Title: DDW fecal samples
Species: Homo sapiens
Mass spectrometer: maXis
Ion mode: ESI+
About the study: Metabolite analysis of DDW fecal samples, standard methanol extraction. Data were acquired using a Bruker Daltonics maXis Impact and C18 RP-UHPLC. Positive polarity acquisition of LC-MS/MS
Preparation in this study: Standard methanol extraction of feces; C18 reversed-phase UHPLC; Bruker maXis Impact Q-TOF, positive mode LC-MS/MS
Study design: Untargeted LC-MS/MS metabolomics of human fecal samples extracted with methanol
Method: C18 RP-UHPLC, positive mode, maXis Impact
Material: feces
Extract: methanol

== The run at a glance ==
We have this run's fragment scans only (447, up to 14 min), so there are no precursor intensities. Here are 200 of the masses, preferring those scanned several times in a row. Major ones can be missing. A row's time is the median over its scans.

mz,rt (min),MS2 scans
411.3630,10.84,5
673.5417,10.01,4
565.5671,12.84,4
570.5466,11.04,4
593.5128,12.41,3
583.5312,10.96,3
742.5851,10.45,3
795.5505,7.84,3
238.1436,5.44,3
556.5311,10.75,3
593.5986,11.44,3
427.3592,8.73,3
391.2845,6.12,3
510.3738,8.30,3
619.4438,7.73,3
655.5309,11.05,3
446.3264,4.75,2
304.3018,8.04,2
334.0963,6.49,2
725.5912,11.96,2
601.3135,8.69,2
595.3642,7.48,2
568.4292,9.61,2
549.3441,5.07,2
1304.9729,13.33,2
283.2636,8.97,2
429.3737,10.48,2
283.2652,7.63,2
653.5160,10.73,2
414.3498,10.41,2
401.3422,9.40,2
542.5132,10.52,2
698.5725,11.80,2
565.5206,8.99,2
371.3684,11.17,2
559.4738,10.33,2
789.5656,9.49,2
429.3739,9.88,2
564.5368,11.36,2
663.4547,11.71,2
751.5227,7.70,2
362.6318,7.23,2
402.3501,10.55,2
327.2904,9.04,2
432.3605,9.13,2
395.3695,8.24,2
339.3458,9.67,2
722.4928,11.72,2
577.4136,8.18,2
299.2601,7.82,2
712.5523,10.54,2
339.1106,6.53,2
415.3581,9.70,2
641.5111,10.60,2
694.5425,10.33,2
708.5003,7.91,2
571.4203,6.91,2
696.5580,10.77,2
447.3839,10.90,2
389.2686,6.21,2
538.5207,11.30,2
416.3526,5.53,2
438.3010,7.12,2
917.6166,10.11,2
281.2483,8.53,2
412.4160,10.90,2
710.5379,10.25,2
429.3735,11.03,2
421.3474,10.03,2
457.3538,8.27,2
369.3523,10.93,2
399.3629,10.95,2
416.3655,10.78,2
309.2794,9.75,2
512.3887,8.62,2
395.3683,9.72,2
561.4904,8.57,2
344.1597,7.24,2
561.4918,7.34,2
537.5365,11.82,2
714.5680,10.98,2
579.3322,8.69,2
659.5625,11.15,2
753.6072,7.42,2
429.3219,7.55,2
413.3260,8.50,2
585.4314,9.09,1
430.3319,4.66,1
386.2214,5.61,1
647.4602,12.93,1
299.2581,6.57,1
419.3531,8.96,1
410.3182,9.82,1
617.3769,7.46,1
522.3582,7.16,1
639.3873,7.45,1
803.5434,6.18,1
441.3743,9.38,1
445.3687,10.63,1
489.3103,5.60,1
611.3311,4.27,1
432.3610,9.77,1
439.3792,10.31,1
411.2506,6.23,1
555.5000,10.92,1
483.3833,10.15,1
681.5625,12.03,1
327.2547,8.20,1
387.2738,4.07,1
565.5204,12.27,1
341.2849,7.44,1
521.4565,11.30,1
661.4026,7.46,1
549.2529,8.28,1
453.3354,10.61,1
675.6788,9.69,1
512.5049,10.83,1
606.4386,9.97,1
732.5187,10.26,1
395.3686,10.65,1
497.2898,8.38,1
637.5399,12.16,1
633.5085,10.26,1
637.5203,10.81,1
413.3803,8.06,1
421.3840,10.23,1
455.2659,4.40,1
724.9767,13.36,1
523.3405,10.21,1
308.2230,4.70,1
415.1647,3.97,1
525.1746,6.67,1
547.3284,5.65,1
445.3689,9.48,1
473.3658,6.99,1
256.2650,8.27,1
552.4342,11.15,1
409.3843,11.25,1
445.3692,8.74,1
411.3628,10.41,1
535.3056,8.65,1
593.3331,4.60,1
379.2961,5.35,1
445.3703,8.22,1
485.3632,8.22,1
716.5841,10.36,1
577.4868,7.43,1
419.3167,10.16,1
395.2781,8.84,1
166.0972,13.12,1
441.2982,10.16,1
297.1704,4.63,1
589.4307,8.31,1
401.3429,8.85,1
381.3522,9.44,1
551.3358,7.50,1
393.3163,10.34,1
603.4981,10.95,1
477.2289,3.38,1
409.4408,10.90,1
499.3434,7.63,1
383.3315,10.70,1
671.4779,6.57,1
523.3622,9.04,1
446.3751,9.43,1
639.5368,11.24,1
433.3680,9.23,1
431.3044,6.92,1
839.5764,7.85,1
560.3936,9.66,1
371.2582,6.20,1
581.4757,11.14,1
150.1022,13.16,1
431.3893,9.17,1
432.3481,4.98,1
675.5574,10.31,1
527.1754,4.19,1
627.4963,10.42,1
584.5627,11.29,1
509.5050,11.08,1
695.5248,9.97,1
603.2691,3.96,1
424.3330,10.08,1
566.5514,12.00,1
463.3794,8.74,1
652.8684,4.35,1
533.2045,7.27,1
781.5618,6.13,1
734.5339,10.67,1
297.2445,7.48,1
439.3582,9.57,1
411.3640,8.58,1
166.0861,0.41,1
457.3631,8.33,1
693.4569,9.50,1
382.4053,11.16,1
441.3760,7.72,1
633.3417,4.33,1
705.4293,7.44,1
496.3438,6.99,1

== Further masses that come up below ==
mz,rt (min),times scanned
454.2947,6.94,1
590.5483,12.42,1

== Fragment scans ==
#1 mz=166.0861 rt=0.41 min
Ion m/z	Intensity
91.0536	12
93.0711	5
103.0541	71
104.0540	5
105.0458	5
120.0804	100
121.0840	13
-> C9H11NO2, seen as [M+H]+; assigned to Phenylalanine, NC(Cc1ccccc1)C(=O)O.
Assigned peaks:
- 120.0804: C8H10N+ phenylalanine immonium
- 103.0541: C8H7+ loss of CH5NO2
- 93.0711: C7H9+ from *Cc1ccccc1
- 91.0536: C7H7+ benzyl/tropylium
Ranked candidates for C9H11NO2 [M+H]+:
- Phenylalanine, NC(Cc1ccccc1)C(=O)O 0.94
- not listed 0.06

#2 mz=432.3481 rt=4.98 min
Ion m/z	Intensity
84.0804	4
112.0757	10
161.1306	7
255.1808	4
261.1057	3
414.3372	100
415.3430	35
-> [M+H]+ of C27H45NO3; a weak lead is CC1CNC2C(C)C3C(CC4C5CCC6CC(O)CCC6(C)C5CCC43C)OC2(O)C1 or something close to it.
Assigned peaks:
- 414.3372: C27H44NO2+ loss of H2O
- 112.0757: C6H10NO+
- 84.0804: C5H10N+
Ranked candidates for C27H45NO3 [M+H]+:
- CC1CNC2C(C)C3C(CC4C5CCC6CC(O)CCC6(C)C5CCC43C)OC2(O)C1 0.35
- CC1CNC2(CC1O)OC1CC3C4CCC5CC(O)CCC5(C)C4CCC3(C)C1C2C 0.06
- Peimine, CC1CCC2N(C1)CC1C3CC4C(CC(O)C5CC(O)CCC54C)C3CCC1C2(C)O 0.03
- not listed 0.56

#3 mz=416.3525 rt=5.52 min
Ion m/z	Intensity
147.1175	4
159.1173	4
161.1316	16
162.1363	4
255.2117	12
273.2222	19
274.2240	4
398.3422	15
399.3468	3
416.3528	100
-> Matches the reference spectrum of Tomatidine. Formula C27H45NO2, ion [M+H]+, structure CC1CCC2(NC1)OC1CC3C4CCC5CC(O)CCC5(C)C4CCC3(C)C1C2C.
Assigned peaks:
- 416.3528: C27H46NO2+ (precursor)
- 398.3422: C27H44NO+ loss of H2O
- 273.2222: C19H29O+ loss of C8H17NO
- 255.2117: C19H27+ loss of C8H19NO2
- 161.1316: C12H17+
- 159.1173: C12H15+
- 147.1175: C11H15+

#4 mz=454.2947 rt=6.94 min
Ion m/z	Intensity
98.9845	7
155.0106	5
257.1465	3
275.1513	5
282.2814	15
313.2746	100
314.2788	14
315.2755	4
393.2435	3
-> Lipid: LPE 16:0 (C21H44NO7P, [M+H]+).
Assigned peaks:
- 313.2746: C19H37O3+ loss of C2H8NO4P
- 282.2814: C18H36NO+ loss of C3H9O6P
- 155.0106: C3H8O5P+
- 98.9845: H4O4P+

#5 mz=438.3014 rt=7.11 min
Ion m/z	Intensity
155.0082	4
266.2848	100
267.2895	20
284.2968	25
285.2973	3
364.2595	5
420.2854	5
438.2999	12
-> Level 3: C21H44NO6P | [M+H]+ | LPE O-16:1 or isomer.
Assigned peaks:
- 438.2999: C21H45NO6P+ (precursor)
- 420.2854: C21H43NO5P+ loss of H2O
- 364.2595: C18H39NO4P+ loss of C3H6O2
- 284.2968: C18H38NO+ loss of C3H7O5P
- 266.2848: C18H36N+ loss of C3H9O6P

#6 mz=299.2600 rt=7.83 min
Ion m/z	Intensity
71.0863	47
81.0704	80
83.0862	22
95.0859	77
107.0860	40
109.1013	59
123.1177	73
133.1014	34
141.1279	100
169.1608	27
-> [M+H]+ of C18H34O3; best candidate, uncertain: 10-Oxooctadecanoic acid, CCCCCCCCC(=O)CCCCCCCCC(=O)O.
Assigned peaks:
- 141.1279: C9H17O+ loss of C9H18O2
- 133.1014: C10H13+
- 123.1177: C9H15+ loss of C9H20O3
- 109.1013: C8H13+ loss of C10H22O3
- 107.0860: C8H11+
- 95.0859: C7H11+
- 83.0862: C6H11+
- 81.0704: C6H9+
- 71.0863: C5H11+
Ranked candidates for C18H34O3 [M+H]+:
- 10-Oxooctadecanoic acid, CCCCCCCCC(=O)CCCCCCCCC(=O)O 0.65
- not listed 0.35

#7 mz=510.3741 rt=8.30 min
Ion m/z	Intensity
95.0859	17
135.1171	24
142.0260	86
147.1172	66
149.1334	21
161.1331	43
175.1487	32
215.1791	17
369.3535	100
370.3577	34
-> [M+H]+ of C29H52NO4P; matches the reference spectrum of CC(C)CCCC(C)C1CCC2C3CC=C4CC(OP(=O)(O)OCCN)CCC4(C)C3CCC12C. Stereochemistry is not determined.
Assigned peaks:
- 369.3535: C27H45+ from *C1CCC2(C)C(=CCC3C2CCC2(C)C(C(C)CCCC(C)C)CCC32)C1
- 215.1791: C16H23+
- 175.1487: C13H19+
- 161.1331: C12H17+
- 149.1334: C11H17+
- 147.1172: C11H15+
- 142.0260: C2H9NO4P+
- 135.1171: C10H15+
- 95.0859: C7H11+

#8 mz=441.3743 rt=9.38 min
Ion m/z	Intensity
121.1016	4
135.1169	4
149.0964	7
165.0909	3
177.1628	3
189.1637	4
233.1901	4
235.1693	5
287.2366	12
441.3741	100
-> C30H48O2, [M+H]+: 11-oxo-alpha-amyrin or an isomer (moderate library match). CC12CCC(C)C(C)C1C1=CC(=O)C3C4(C)CCC(O)C(C)(C)C4CCC3(C)C1(C)CC2.
Assigned peaks:
- 441.3741: C30H49O2+ (precursor)
- 287.2366: C20H31O+ loss of C10H18O
- 235.1693: C15H23O2+
- 233.1901: C16H25O+
- 189.1637: C14H21+
- 177.1628: C13H21+
- 149.0964: C10H13O+
- 135.1169: C10H15+
- 121.1016: C9H13+

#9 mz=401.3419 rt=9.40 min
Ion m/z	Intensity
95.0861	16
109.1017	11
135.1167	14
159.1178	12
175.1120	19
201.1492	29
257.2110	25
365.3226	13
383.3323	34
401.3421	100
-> Likely 7-Oxocholesterol, CC(C)CCCC(C)C1CCC2C3C(=O)C=C4CC(O)CCC4(C)C3CCC12C or a close isomer (C27H44O2, [M+H]+).
Assigned peaks:
- 401.3421: C27H45O2+ (precursor)
- 383.3323: C27H43O+ loss of H2O
- 365.3226: C27H41+ loss of 2 H2O
- 175.1120: C12H15O+
- 159.1178: C12H15+
- 135.1167: C10H15+
- 109.1017: C8H13+
- 95.0861: C7H11+
Ranked candidates for C27H44O2 [M+H]+:
- 7-Oxocholesterol, CC(C)CCCC(C)C1CCC2C3C(=O)C=C4CC(O)CCC4(C)C3CCC12C 0.45
- alfacalcidol, C=C1C(=CC=C2CCCC3(C)C2CCC3C(C)CCCC(C)C)CC(O)CC1O 0.06
- CC(C)CCCC(C)C1CCC2C3C(=O)C=C4CCCC(O)C4(C)C3CCC12C 0.05
- CC(C)CCCC(C)C1CC(O)C2C3CC=C4CC(=O)CCC4(C)C3CCC12C 0.05
- CC(C)CCCC(C)C1CCC2C3CC(=O)C4=CC(O)CCC4(C)C3CCC12C (in silico) 0.03
- not listed 0.36

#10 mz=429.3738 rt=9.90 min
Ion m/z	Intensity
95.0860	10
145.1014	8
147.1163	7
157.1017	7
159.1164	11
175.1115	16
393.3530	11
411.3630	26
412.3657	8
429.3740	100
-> [M+H]+ of C29H48O2; a weak lead is CCC(CCC(C)C1CCC2C3C(=O)C=C4CC(O)CCC4(C)C3CCC12C)C(C)C or something close to it.
Assigned peaks:
- 429.3740: C29H49O2+ (precursor)
- 411.3630: C29H47O+ loss of H2O
- 393.3530: C29H45+ loss of 2 H2O
- 175.1115: C12H15O+
- 159.1164: C12H15+
- 157.1017: C12H13+
- 147.1163: C11H15+
- 145.1014: C11H13+
- 95.0860: C7H11+
Ranked candidates for C29H48O2 [M+H]+:
- CCC(CCC(C)C1CCC2C3C(=O)C=C4CC(O)CCC4(C)C3CCC12C)C(C)C 0.24
- 6alpha-hydroxystigmast-4-en-3-one, CCC(CCC(C)C1CCC2C3CC(O)C4=CC(=O)CCC4(C)C3CCC12C)C(C)C 0.10
- CCC(CCC(C)C1CCC2C3C(C=O)=C4CC(O)CCC4(C)C3CCC12C)C(C)C 0.05
- not listed 0.61

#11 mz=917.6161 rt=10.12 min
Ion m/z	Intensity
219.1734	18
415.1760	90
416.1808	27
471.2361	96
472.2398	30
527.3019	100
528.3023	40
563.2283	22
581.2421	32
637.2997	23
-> [M+H]+ of C56H84O10; best candidate, uncertain: CC(C)(C)c1cc(CCC(=O)OCC(CO)(COC(=O)CCc2cc(C(C)(C)C)c(O)c(C(C)(C)C)c2)COC(=O)CCc2cc(C(C)(C)C)c(O)c(C(C)(C)C)c2)cc(C(C)(C)C)c1O. This scan alone may not settle the call.
Assigned peaks:
- 637.2997: C36H45O10+
- 581.2421: C32H37O10+
- 563.2283: C32H35O9+
- 527.3019: C31H43O7+
- 415.1760: C23H27O7+
- 219.1734: C15H23O+
Ranked candidates for C56H84O10 [M+H]+:
- CC(C)(C)c1cc(CCC(=O)OCC(CO)(COC(=O)CCc2cc(C(C)(C)C)c(O)c(C(C)(C)C)c2)COC(=O)CCc2cc(C(C)(C)C)c(O)c(C(C)(C)C)c2)cc(C(C)(C)C)c1O 0.60
- not listed 0.40

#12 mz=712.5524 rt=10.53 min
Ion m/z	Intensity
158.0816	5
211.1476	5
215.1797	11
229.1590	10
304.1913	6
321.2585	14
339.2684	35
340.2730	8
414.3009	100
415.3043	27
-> [M+H]+ of C44H73NO6; a weak lead is CCCCCC=CCC=CCCCCCCCC(=O)OC1CCC2(C)C(CCC3C2CC(O)C2(C)C(C(C)CCC(=O)NCC(=O)O)CCC32)C1 or something close to it.
Assigned peaks:
- 414.3009: C26H40NO3+
- 339.2684: C24H35O+
- 321.2585: C24H33+
- 304.1913: C18H26NO3+
- 229.1590: C16H21O+
- 215.1797: C16H23+
- 211.1476: C16H19+
- 158.0816: C7H12NO3+

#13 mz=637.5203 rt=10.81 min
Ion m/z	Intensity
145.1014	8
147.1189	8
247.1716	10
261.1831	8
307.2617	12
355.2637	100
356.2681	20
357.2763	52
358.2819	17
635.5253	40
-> Likely CCCCCC=CCC=CCCCCCCCC(=O)OC1CCC2(C)C(CCC3C2CC(O)C2(C)C(C(C)CCC(=O)O)CCC32)C1 or a close isomer (C42H70O5, [M+H-H2O]+).
Assigned peaks:
- 357.2763: C24H37O2+
- 355.2637: C24H35O2+
- 307.2617: C20H35O2+
- 261.1831: C17H25O2+
- 145.1014: C11H13+
Ranked candidates for C42H70O5 [M+H-H2O]+:
- CCCCCC=CCC=CCCCCCCCC(=O)OC1CCC2(C)C(CCC3C2CC(O)C2(C)C(C(C)CCC(=O)O)CCC32)C1 0.33
- CCCCCC=CCC=CCCCCCCCC(=O)OC1CCC2(C)C(C1)CC(O)C1C2CCC2(C)C(C(C)CCC(=O)O)CCC12 (in silico) 0.07
- not listed 0.60

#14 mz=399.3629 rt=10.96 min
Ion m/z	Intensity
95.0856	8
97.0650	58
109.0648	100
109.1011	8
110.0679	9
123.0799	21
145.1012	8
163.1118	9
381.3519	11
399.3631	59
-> [M+H]+ of C28H46O; best candidate, uncertain: campest-4-en-3-one, CC(C)C(C)CCC(C)C1CCC2C3CCC4=CC(=O)CCC4(C)C3CCC12C.
Assigned peaks:
- 399.3631: C28H47O+ (precursor)
- 381.3519: C28H45+ loss of H2O
- 163.1118: C11H15O+
- 145.1012: C11H13+
- 123.0799: C8H11O+
- 109.1011: C8H13+
- 109.0648: C7H9O+
- 97.0650: C6H9O+
- 95.0856: C7H11+
Ranked candidates for C28H46O [M+H]+:
- campest-4-en-3-one, CC(C)C(C)CCC(C)C1CCC2C3CCC4=CC(=O)CCC4(C)C3CCC12C 0.69
- CCC(C)CCCC(C)C1CCC2C3CCC4=CC(=O)CCC4(C)C3CCC12C 0.03
- not listed 0.28

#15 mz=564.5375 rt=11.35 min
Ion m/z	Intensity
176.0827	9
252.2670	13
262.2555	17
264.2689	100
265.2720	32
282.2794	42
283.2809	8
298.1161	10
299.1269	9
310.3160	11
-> Fragments are those of a ceramide. Mass fits Cer 18:1;O2/18:1, C36H69NO3, as [M+H]+. Double-bond positions are not determined.
Assigned peaks:
- 282.2794: C18H36NO+
- 264.2689: C18H34N+
- 252.2670: C17H34N+

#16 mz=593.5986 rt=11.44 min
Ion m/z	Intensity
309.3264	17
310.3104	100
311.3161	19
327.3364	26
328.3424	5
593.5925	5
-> Likely CCCCCCCCCCCCCCCCCC(=O)NCCNC(=O)CCCCCCCCCCCCCCCCC or a close isomer (C38H76N2O2, [M+H]+). Class: Fatty Acyls.
Assigned peaks:
- 593.5925: C38H77N2O2+ (precursor)
- 327.3364: C20H43N2O+
- 310.3104: C20H40NO+
- 309.3264: C20H41N2+

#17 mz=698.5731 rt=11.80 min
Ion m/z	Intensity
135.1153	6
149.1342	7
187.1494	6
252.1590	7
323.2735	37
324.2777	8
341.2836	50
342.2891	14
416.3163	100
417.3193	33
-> [M+H]+ of C44H75NO5; a weak lead is CCCCCCCCC=CCCCCCCCC(=O)OC1CCC2(C)C(CCC3C2CCC2(C)C(C(C)CCC(=O)NCC(=O)O)CCC32)C1 or something close to it.
Assigned peaks:
- 416.3163: C26H42NO3+
- 341.2836: C24H37O+
- 323.2735: C24H35+
- 252.1590: C14H22NO3+
- 187.1494: C14H19+

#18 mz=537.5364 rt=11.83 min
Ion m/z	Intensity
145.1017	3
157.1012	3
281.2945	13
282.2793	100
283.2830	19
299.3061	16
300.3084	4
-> [M+H]+ of C34H68N2O2; a weak lead is N-[2-(hexadecanoylamino)ethyl]hexadecanamide, CCCCCCCCCCCCCCCC(=O)NCCNC(=O)CCCCCCCCCCCCCCC or something close to it.
Assigned peaks:
- 299.3061: C18H39N2O+
- 282.2793: C18H36NO+
- 281.2945: C18H37N2+

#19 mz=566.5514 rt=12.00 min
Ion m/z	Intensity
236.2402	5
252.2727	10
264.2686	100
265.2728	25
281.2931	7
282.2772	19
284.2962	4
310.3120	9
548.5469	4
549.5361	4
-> The fragments point to ceramide: Cer 18:1;O2/18:0, C36H71NO3, [M+H]+. Double-bond positions are not determined.
Assigned peaks:
- 310.3120: C20H40NO+
- 282.2772: C18H36NO+
- 264.2686: C18H34N+

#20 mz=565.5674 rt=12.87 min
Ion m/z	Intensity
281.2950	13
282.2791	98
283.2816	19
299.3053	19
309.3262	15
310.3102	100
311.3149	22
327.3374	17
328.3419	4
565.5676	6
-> Likely N-[2-(hexadecanoylamino)ethyl]octadecanamide, CCCCCCCCCCCCCCCCCC(=O)NCCNC(=O)CCCCCCCCCCCCCCC or a close isomer (C36H72N2O2, [M+H]+). Class: Fatty Acyls.
Assigned peaks:
- 565.5676: C36H73N2O2+ (precursor)
- 327.3374: C20H43N2O+
- 310.3102: C20H40NO+
- 309.3262: C20H41N2+
- 299.3053: C18H39N2O+
- 282.2791: C18H36NO+
- 281.2950: C18H37N2+

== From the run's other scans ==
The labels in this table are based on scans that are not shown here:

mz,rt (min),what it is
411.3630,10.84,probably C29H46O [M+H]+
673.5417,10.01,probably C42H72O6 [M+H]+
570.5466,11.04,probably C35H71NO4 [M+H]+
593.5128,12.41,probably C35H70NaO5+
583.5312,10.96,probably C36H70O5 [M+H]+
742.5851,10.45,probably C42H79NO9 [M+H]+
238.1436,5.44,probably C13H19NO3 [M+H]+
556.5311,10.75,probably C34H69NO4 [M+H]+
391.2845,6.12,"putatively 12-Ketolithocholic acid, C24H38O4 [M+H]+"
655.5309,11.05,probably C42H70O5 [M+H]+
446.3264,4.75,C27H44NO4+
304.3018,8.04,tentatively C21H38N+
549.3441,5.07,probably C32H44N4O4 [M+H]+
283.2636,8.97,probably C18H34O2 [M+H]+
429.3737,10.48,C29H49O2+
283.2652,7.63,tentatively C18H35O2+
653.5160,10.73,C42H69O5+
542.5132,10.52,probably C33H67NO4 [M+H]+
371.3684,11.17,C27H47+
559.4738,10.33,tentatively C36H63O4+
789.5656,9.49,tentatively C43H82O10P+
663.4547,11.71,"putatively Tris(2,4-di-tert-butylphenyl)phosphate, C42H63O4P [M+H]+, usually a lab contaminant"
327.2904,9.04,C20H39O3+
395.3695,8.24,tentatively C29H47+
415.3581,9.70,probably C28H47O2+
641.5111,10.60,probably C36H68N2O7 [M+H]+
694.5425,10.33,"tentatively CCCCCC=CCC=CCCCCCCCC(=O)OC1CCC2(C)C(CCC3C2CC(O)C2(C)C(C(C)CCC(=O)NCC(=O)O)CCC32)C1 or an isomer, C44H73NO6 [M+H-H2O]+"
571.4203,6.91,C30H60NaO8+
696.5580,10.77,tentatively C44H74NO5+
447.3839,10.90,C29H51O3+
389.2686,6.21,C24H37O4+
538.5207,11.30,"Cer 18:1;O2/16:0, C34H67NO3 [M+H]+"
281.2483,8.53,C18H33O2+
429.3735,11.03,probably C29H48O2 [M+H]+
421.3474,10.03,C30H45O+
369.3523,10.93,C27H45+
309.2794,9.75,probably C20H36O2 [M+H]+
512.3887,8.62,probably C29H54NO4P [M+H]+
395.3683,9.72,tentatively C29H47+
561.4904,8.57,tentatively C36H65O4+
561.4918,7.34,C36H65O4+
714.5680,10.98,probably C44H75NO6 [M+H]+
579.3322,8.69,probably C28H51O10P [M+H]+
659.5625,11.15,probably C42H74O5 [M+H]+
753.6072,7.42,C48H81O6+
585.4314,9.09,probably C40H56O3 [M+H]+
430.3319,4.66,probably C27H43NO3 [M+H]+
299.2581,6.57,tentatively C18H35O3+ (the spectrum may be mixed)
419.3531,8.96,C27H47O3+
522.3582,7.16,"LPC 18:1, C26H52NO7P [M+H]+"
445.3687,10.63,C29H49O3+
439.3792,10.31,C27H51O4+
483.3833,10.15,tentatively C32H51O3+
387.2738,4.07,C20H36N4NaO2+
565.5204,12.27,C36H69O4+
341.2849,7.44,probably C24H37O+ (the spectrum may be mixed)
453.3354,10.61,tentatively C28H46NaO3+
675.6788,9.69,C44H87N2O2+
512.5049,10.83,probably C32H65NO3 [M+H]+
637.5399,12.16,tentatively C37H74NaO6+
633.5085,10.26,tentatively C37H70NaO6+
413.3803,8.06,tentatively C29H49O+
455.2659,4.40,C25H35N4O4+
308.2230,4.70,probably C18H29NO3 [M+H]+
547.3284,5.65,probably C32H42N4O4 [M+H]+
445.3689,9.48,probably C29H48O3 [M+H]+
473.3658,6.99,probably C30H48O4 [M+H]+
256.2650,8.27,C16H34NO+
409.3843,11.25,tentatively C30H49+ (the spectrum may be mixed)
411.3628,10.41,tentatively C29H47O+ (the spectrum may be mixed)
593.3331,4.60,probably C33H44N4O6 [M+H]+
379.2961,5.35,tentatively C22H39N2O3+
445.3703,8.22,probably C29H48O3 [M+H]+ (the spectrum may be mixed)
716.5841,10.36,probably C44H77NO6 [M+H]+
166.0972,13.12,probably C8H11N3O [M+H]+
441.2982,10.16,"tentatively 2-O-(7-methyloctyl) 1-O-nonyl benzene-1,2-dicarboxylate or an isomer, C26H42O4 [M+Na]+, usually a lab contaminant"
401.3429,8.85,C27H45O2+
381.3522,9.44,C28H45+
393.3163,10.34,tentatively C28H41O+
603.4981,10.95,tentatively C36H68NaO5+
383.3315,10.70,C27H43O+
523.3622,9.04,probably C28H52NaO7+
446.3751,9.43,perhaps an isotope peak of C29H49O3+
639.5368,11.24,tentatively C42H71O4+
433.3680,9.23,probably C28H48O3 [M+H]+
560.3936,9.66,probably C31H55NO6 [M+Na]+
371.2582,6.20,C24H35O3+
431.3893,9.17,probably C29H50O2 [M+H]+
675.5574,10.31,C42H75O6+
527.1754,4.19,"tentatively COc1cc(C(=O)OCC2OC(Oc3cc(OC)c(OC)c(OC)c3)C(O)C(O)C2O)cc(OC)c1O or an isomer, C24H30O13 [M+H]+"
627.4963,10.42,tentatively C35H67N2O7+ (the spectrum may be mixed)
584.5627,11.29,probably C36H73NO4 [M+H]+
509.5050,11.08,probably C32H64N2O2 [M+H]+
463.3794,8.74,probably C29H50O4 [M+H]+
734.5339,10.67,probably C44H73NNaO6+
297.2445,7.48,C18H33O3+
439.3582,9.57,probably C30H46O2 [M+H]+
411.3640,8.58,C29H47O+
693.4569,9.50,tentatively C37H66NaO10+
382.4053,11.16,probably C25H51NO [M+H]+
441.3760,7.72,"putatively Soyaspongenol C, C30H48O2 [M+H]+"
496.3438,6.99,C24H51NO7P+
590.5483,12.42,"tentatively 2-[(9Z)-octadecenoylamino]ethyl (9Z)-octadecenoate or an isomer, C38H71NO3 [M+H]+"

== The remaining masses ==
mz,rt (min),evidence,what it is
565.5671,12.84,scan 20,"likely N-[2-(hexadecanoylamino)ethyl]octadecanamide or an isomer, C36H72N2O2 [M+H]+, usually a lab contaminant"
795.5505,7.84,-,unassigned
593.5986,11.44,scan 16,"likely CCCCCCCCCCCCCCCCCC(=O)NCCNC(=O)CCCCCCCCCCCCCCCCC or an isomer, C38H76N2O2 [M+H]+, usually a lab contaminant"
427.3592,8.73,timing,probably [M+H-2H2O]+ of the molecule that gives 463.3794 (C29H50O4)
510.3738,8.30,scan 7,"putatively CC(C)CCCC(C)C1CCC2C3CC=C4CC(OP(=O)(O)OCCN)CCC4(C)C3CCC12C, C29H52NO4P [M+H]+"
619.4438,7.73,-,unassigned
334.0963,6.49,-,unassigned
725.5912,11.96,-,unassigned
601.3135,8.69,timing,probably [M+Na]+ of the molecule that gives 579.3322 (C28H51O10P)
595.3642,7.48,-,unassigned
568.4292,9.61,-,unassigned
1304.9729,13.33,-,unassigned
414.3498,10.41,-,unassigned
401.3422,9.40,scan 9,"likely 7-Oxocholesterol or an isomer, C27H44O2 [M+H]+"
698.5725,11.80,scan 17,"tentatively CCCCCCCCC=CCCCCCCCC(=O)OC1CCC2(C)C(CCC3C2CCC2(C)C(C(C)CCC(=O)NCC(=O)O)CCC32)C1 or an isomer, C44H75NO5 [M+H]+"
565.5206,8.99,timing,probably [2M+H]+ of the molecule that gives 283.2636 (C18H34O2)
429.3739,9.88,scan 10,"tentatively CCC(CCC(C)C1CCC2C3C(=O)C=C4CC(O)CCC4(C)C3CCC12C)C(C)C or an isomer, C29H48O2 [M+H]+"
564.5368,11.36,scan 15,"Cer 18:1;O2/18:1, C36H69NO3 [M+H]+"
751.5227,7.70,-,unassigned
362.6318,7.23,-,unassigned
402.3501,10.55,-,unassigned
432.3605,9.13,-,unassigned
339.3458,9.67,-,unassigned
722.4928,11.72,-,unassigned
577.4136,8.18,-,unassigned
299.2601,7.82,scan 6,"tentatively 10-Oxooctadecanoic acid, C18H34O3 [M+H]+"
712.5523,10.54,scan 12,"tentatively CCCCCC=CCC=CCCCCCCCC(=O)OC1CCC2(C)C(CCC3C2CC(O)C2(C)C(C(C)CCC(=O)NCC(=O)O)CCC32)C1 or an isomer, C44H73NO6 [M+H]+"
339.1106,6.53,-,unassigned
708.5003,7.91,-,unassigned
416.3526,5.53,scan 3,"putatively Tomatidine, C27H45NO2 [M+H]+"
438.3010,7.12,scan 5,"tentatively LPE O-16:1 or an isomer, C21H44NO6P [M+H]+"
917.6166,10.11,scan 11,"tentatively CC(C)(C)c1cc(CCC(=O)OCC(CO)(COC(=O)CCc2cc(C(C)(C)C)c(O)c(C(C)(C)C)c2)COC(=O)CCc2cc(C(C)(C)C)c(O)c(C(C)(C)C)c2)cc(C(C)(C)C)c1O, C56H84O10 [M+H]+, usually a lab contaminant"
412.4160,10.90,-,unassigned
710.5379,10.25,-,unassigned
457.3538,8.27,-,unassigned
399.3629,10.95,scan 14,"tentatively campest-4-en-3-one, C28H46O [M+H]+"
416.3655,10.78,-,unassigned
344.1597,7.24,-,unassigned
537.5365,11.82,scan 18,"tentatively N-[2-(hexadecanoylamino)ethyl]hexadecanamide or an isomer, C34H68N2O2 [M+H]+, usually a lab contaminant"
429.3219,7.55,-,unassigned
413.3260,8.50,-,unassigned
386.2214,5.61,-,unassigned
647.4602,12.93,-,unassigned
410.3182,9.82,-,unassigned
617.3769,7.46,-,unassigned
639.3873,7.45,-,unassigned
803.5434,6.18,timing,probably [2M+Na]+ of the molecule that gives 391.2845 (putatively 12-Ketolithocholic acid)
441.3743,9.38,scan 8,"tentatively 11-oxo-alpha-amyrin or an isomer, C30H48O2 [M+H]+"
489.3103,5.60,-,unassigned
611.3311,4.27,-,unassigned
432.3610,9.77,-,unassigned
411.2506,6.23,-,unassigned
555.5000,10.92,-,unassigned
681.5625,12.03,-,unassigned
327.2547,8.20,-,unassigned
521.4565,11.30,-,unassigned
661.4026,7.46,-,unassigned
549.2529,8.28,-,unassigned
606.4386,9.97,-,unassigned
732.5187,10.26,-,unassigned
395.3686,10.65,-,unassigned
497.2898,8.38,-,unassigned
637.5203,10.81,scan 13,"likely CCCCCC=CCC=CCCCCCCCC(=O)OC1CCC2(C)C(CCC3C2CC(O)C2(C)C(C(C)CCC(=O)O)CCC32)C1 or an isomer, C42H70O5 [M+H-H2O]+"
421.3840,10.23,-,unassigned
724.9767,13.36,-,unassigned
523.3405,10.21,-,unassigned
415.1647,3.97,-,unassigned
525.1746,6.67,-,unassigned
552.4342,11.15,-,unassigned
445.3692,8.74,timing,probably [M+H-H2O]+ of the molecule that gives 463.3794 (C29H50O4)
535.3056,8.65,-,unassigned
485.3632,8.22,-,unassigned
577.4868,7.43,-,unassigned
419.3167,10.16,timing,"probably [M+H]+ of the molecule that gives 441.2982 (C26H42O4), usually a lab contaminant"
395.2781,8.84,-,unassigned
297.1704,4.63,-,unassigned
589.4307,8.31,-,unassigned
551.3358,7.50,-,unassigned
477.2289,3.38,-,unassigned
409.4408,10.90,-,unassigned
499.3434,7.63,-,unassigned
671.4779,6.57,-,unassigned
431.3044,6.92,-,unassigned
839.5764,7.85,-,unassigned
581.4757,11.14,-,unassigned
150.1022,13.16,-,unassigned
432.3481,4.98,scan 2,"tentatively CC1CNC2C(C)C3C(CC4C5CCC6CC(O)CCC6(C)C5CCC43C)OC2(O)C1 or an isomer, C27H45NO3 [M+H]+"
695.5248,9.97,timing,probably [M+Na]+ of the molecule that gives 673.5417 (C42H72O6)
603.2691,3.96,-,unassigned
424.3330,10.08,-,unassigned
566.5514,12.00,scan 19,"Cer 18:1;O2/18:0, C36H71NO3 [M+H]+"
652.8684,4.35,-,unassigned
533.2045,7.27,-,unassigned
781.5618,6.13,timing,probably [2M+H]+ of the molecule that gives 391.2845 (putatively 12-Ketolithocholic acid)
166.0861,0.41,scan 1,"Phenylalanine, C9H11NO2 [M+H]+"
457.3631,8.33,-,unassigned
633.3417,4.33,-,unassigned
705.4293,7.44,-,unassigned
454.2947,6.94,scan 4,"LPE 16:0, C21H44NO7P [M+H]+"

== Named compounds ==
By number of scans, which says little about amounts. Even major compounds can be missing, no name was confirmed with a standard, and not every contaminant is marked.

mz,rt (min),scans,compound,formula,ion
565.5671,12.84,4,"likely N-[2-(hexadecanoylamino)ethyl]octadecanamide or an isomer, usually a lab contaminant",C36H72N2O2,[M+H]+
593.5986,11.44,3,"likely CCCCCCCCCCCCCCCCCC(=O)NCCNC(=O)CCCCCCCCCCCCCCCCC or an isomer, usually a lab contaminant",C38H76N2O2,[M+H]+
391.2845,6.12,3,putatively 12-Ketolithocholic acid,C24H38O4,[M+H]+
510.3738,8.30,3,putatively CC(C)CCCC(C)C1CCC2C3CC=C4CC(OP(=O)(O)OCCN)CCC4(C)C3CCC12C,C29H52NO4P,[M+H]+
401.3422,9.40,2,likely 7-Oxocholesterol or an isomer,C27H44O2,[M+H]+
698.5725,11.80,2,tentatively CCCCCCCCC=CCCCCCCCC(=O)OC1CCC2(C)C(CCC3C2CCC2(C)C(C(C)CCC(=O)NCC(=O)O)CCC32)C1 or an isomer,C44H75NO5,[M+H]+
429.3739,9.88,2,tentatively CCC(CCC(C)C1CCC2C3C(=O)C=C4CC(O)CCC4(C)C3CCC12C)C(C)C or an isomer,C29H48O2,[M+H]+
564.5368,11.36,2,Cer 18:1;O2/18:1,C36H69NO3,[M+H]+
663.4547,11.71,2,"putatively Tris(2,4-di-tert-butylphenyl)phosphate, usually a lab contaminant",C42H63O4P,[M+H]+
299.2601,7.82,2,tentatively 10-Oxooctadecanoic acid,C18H34O3,[M+H]+
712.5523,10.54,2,tentatively CCCCCC=CCC=CCCCCCCCC(=O)OC1CCC2(C)C(CCC3C2CC(O)C2(C)C(C(C)CCC(=O)NCC(=O)O)CCC32)C1 or an isomer,C44H73NO6,[M+H]+
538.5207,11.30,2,Cer 18:1;O2/16:0,C34H67NO3,[M+H]+
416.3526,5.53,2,putatively Tomatidine,C27H45NO2,[M+H]+
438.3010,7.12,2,tentatively LPE O-16:1 or an isomer,C21H44NO6P,[M+H]+
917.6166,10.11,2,"tentatively CC(C)(C)c1cc(CCC(=O)OCC(CO)(COC(=O)CCc2cc(C(C)(C)C)c(O)c(C(C)(C)C)c2)COC(=O)CCc2cc(C(C)(C)C)c(O)c(C(C)(C)C)c2)cc(C(C)(C)C)c1O, usually a lab contaminant",C56H84O10,[M+H]+
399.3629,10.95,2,tentatively campest-4-en-3-one,C28H46O,[M+H]+
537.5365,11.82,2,"tentatively N-[2-(hexadecanoylamino)ethyl]hexadecanamide or an isomer, usually a lab contaminant",C34H68N2O2,[M+H]+
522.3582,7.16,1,LPC 18:1,C26H52NO7P,[M+H]+
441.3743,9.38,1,tentatively 11-oxo-alpha-amyrin or an isomer,C30H48O2,[M+H]+
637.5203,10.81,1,likely CCCCCC=CCC=CCCCCCCCC(=O)OC1CCC2(C)C(CCC3C2CC(O)C2(C)C(C(C)CCC(=O)O)CCC32)C1 or an isomer,C42H70O5,[M+H-H2O]+
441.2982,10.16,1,"tentatively 2-O-(7-methyloctyl) 1-O-nonyl benzene-1,2-dicarboxylate or an isomer, usually a lab contaminant",C26H42O4,[M+Na]+
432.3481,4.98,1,tentatively CC1CNC2C(C)C3C(CC4C5CCC6CC(O)CCC6(C)C5CCC43C)OC2(O)C1 or an isomer,C27H45NO3,[M+H]+
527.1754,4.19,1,tentatively COc1cc(C(=O)OCC2OC(Oc3cc(OC)c(OC)c(OC)c3)C(O)C(O)C2O)cc(OC)c1O or an isomer,C24H30O13,[M+H]+
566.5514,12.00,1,Cer 18:1;O2/18:0,C36H71NO3,[M+H]+
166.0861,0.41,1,Phenylalanine,C9H11NO2,[M+H]+
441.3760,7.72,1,putatively Soyaspongenol C,C30H48O2,[M+H]+
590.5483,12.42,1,tentatively 2-[(9Z)-octadecenoylamino]ethyl (9Z)-octadecenoate or an isomer,C38H71NO3,[M+H]+
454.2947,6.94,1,LPE 16:0,C21H44NO7P,[M+H]+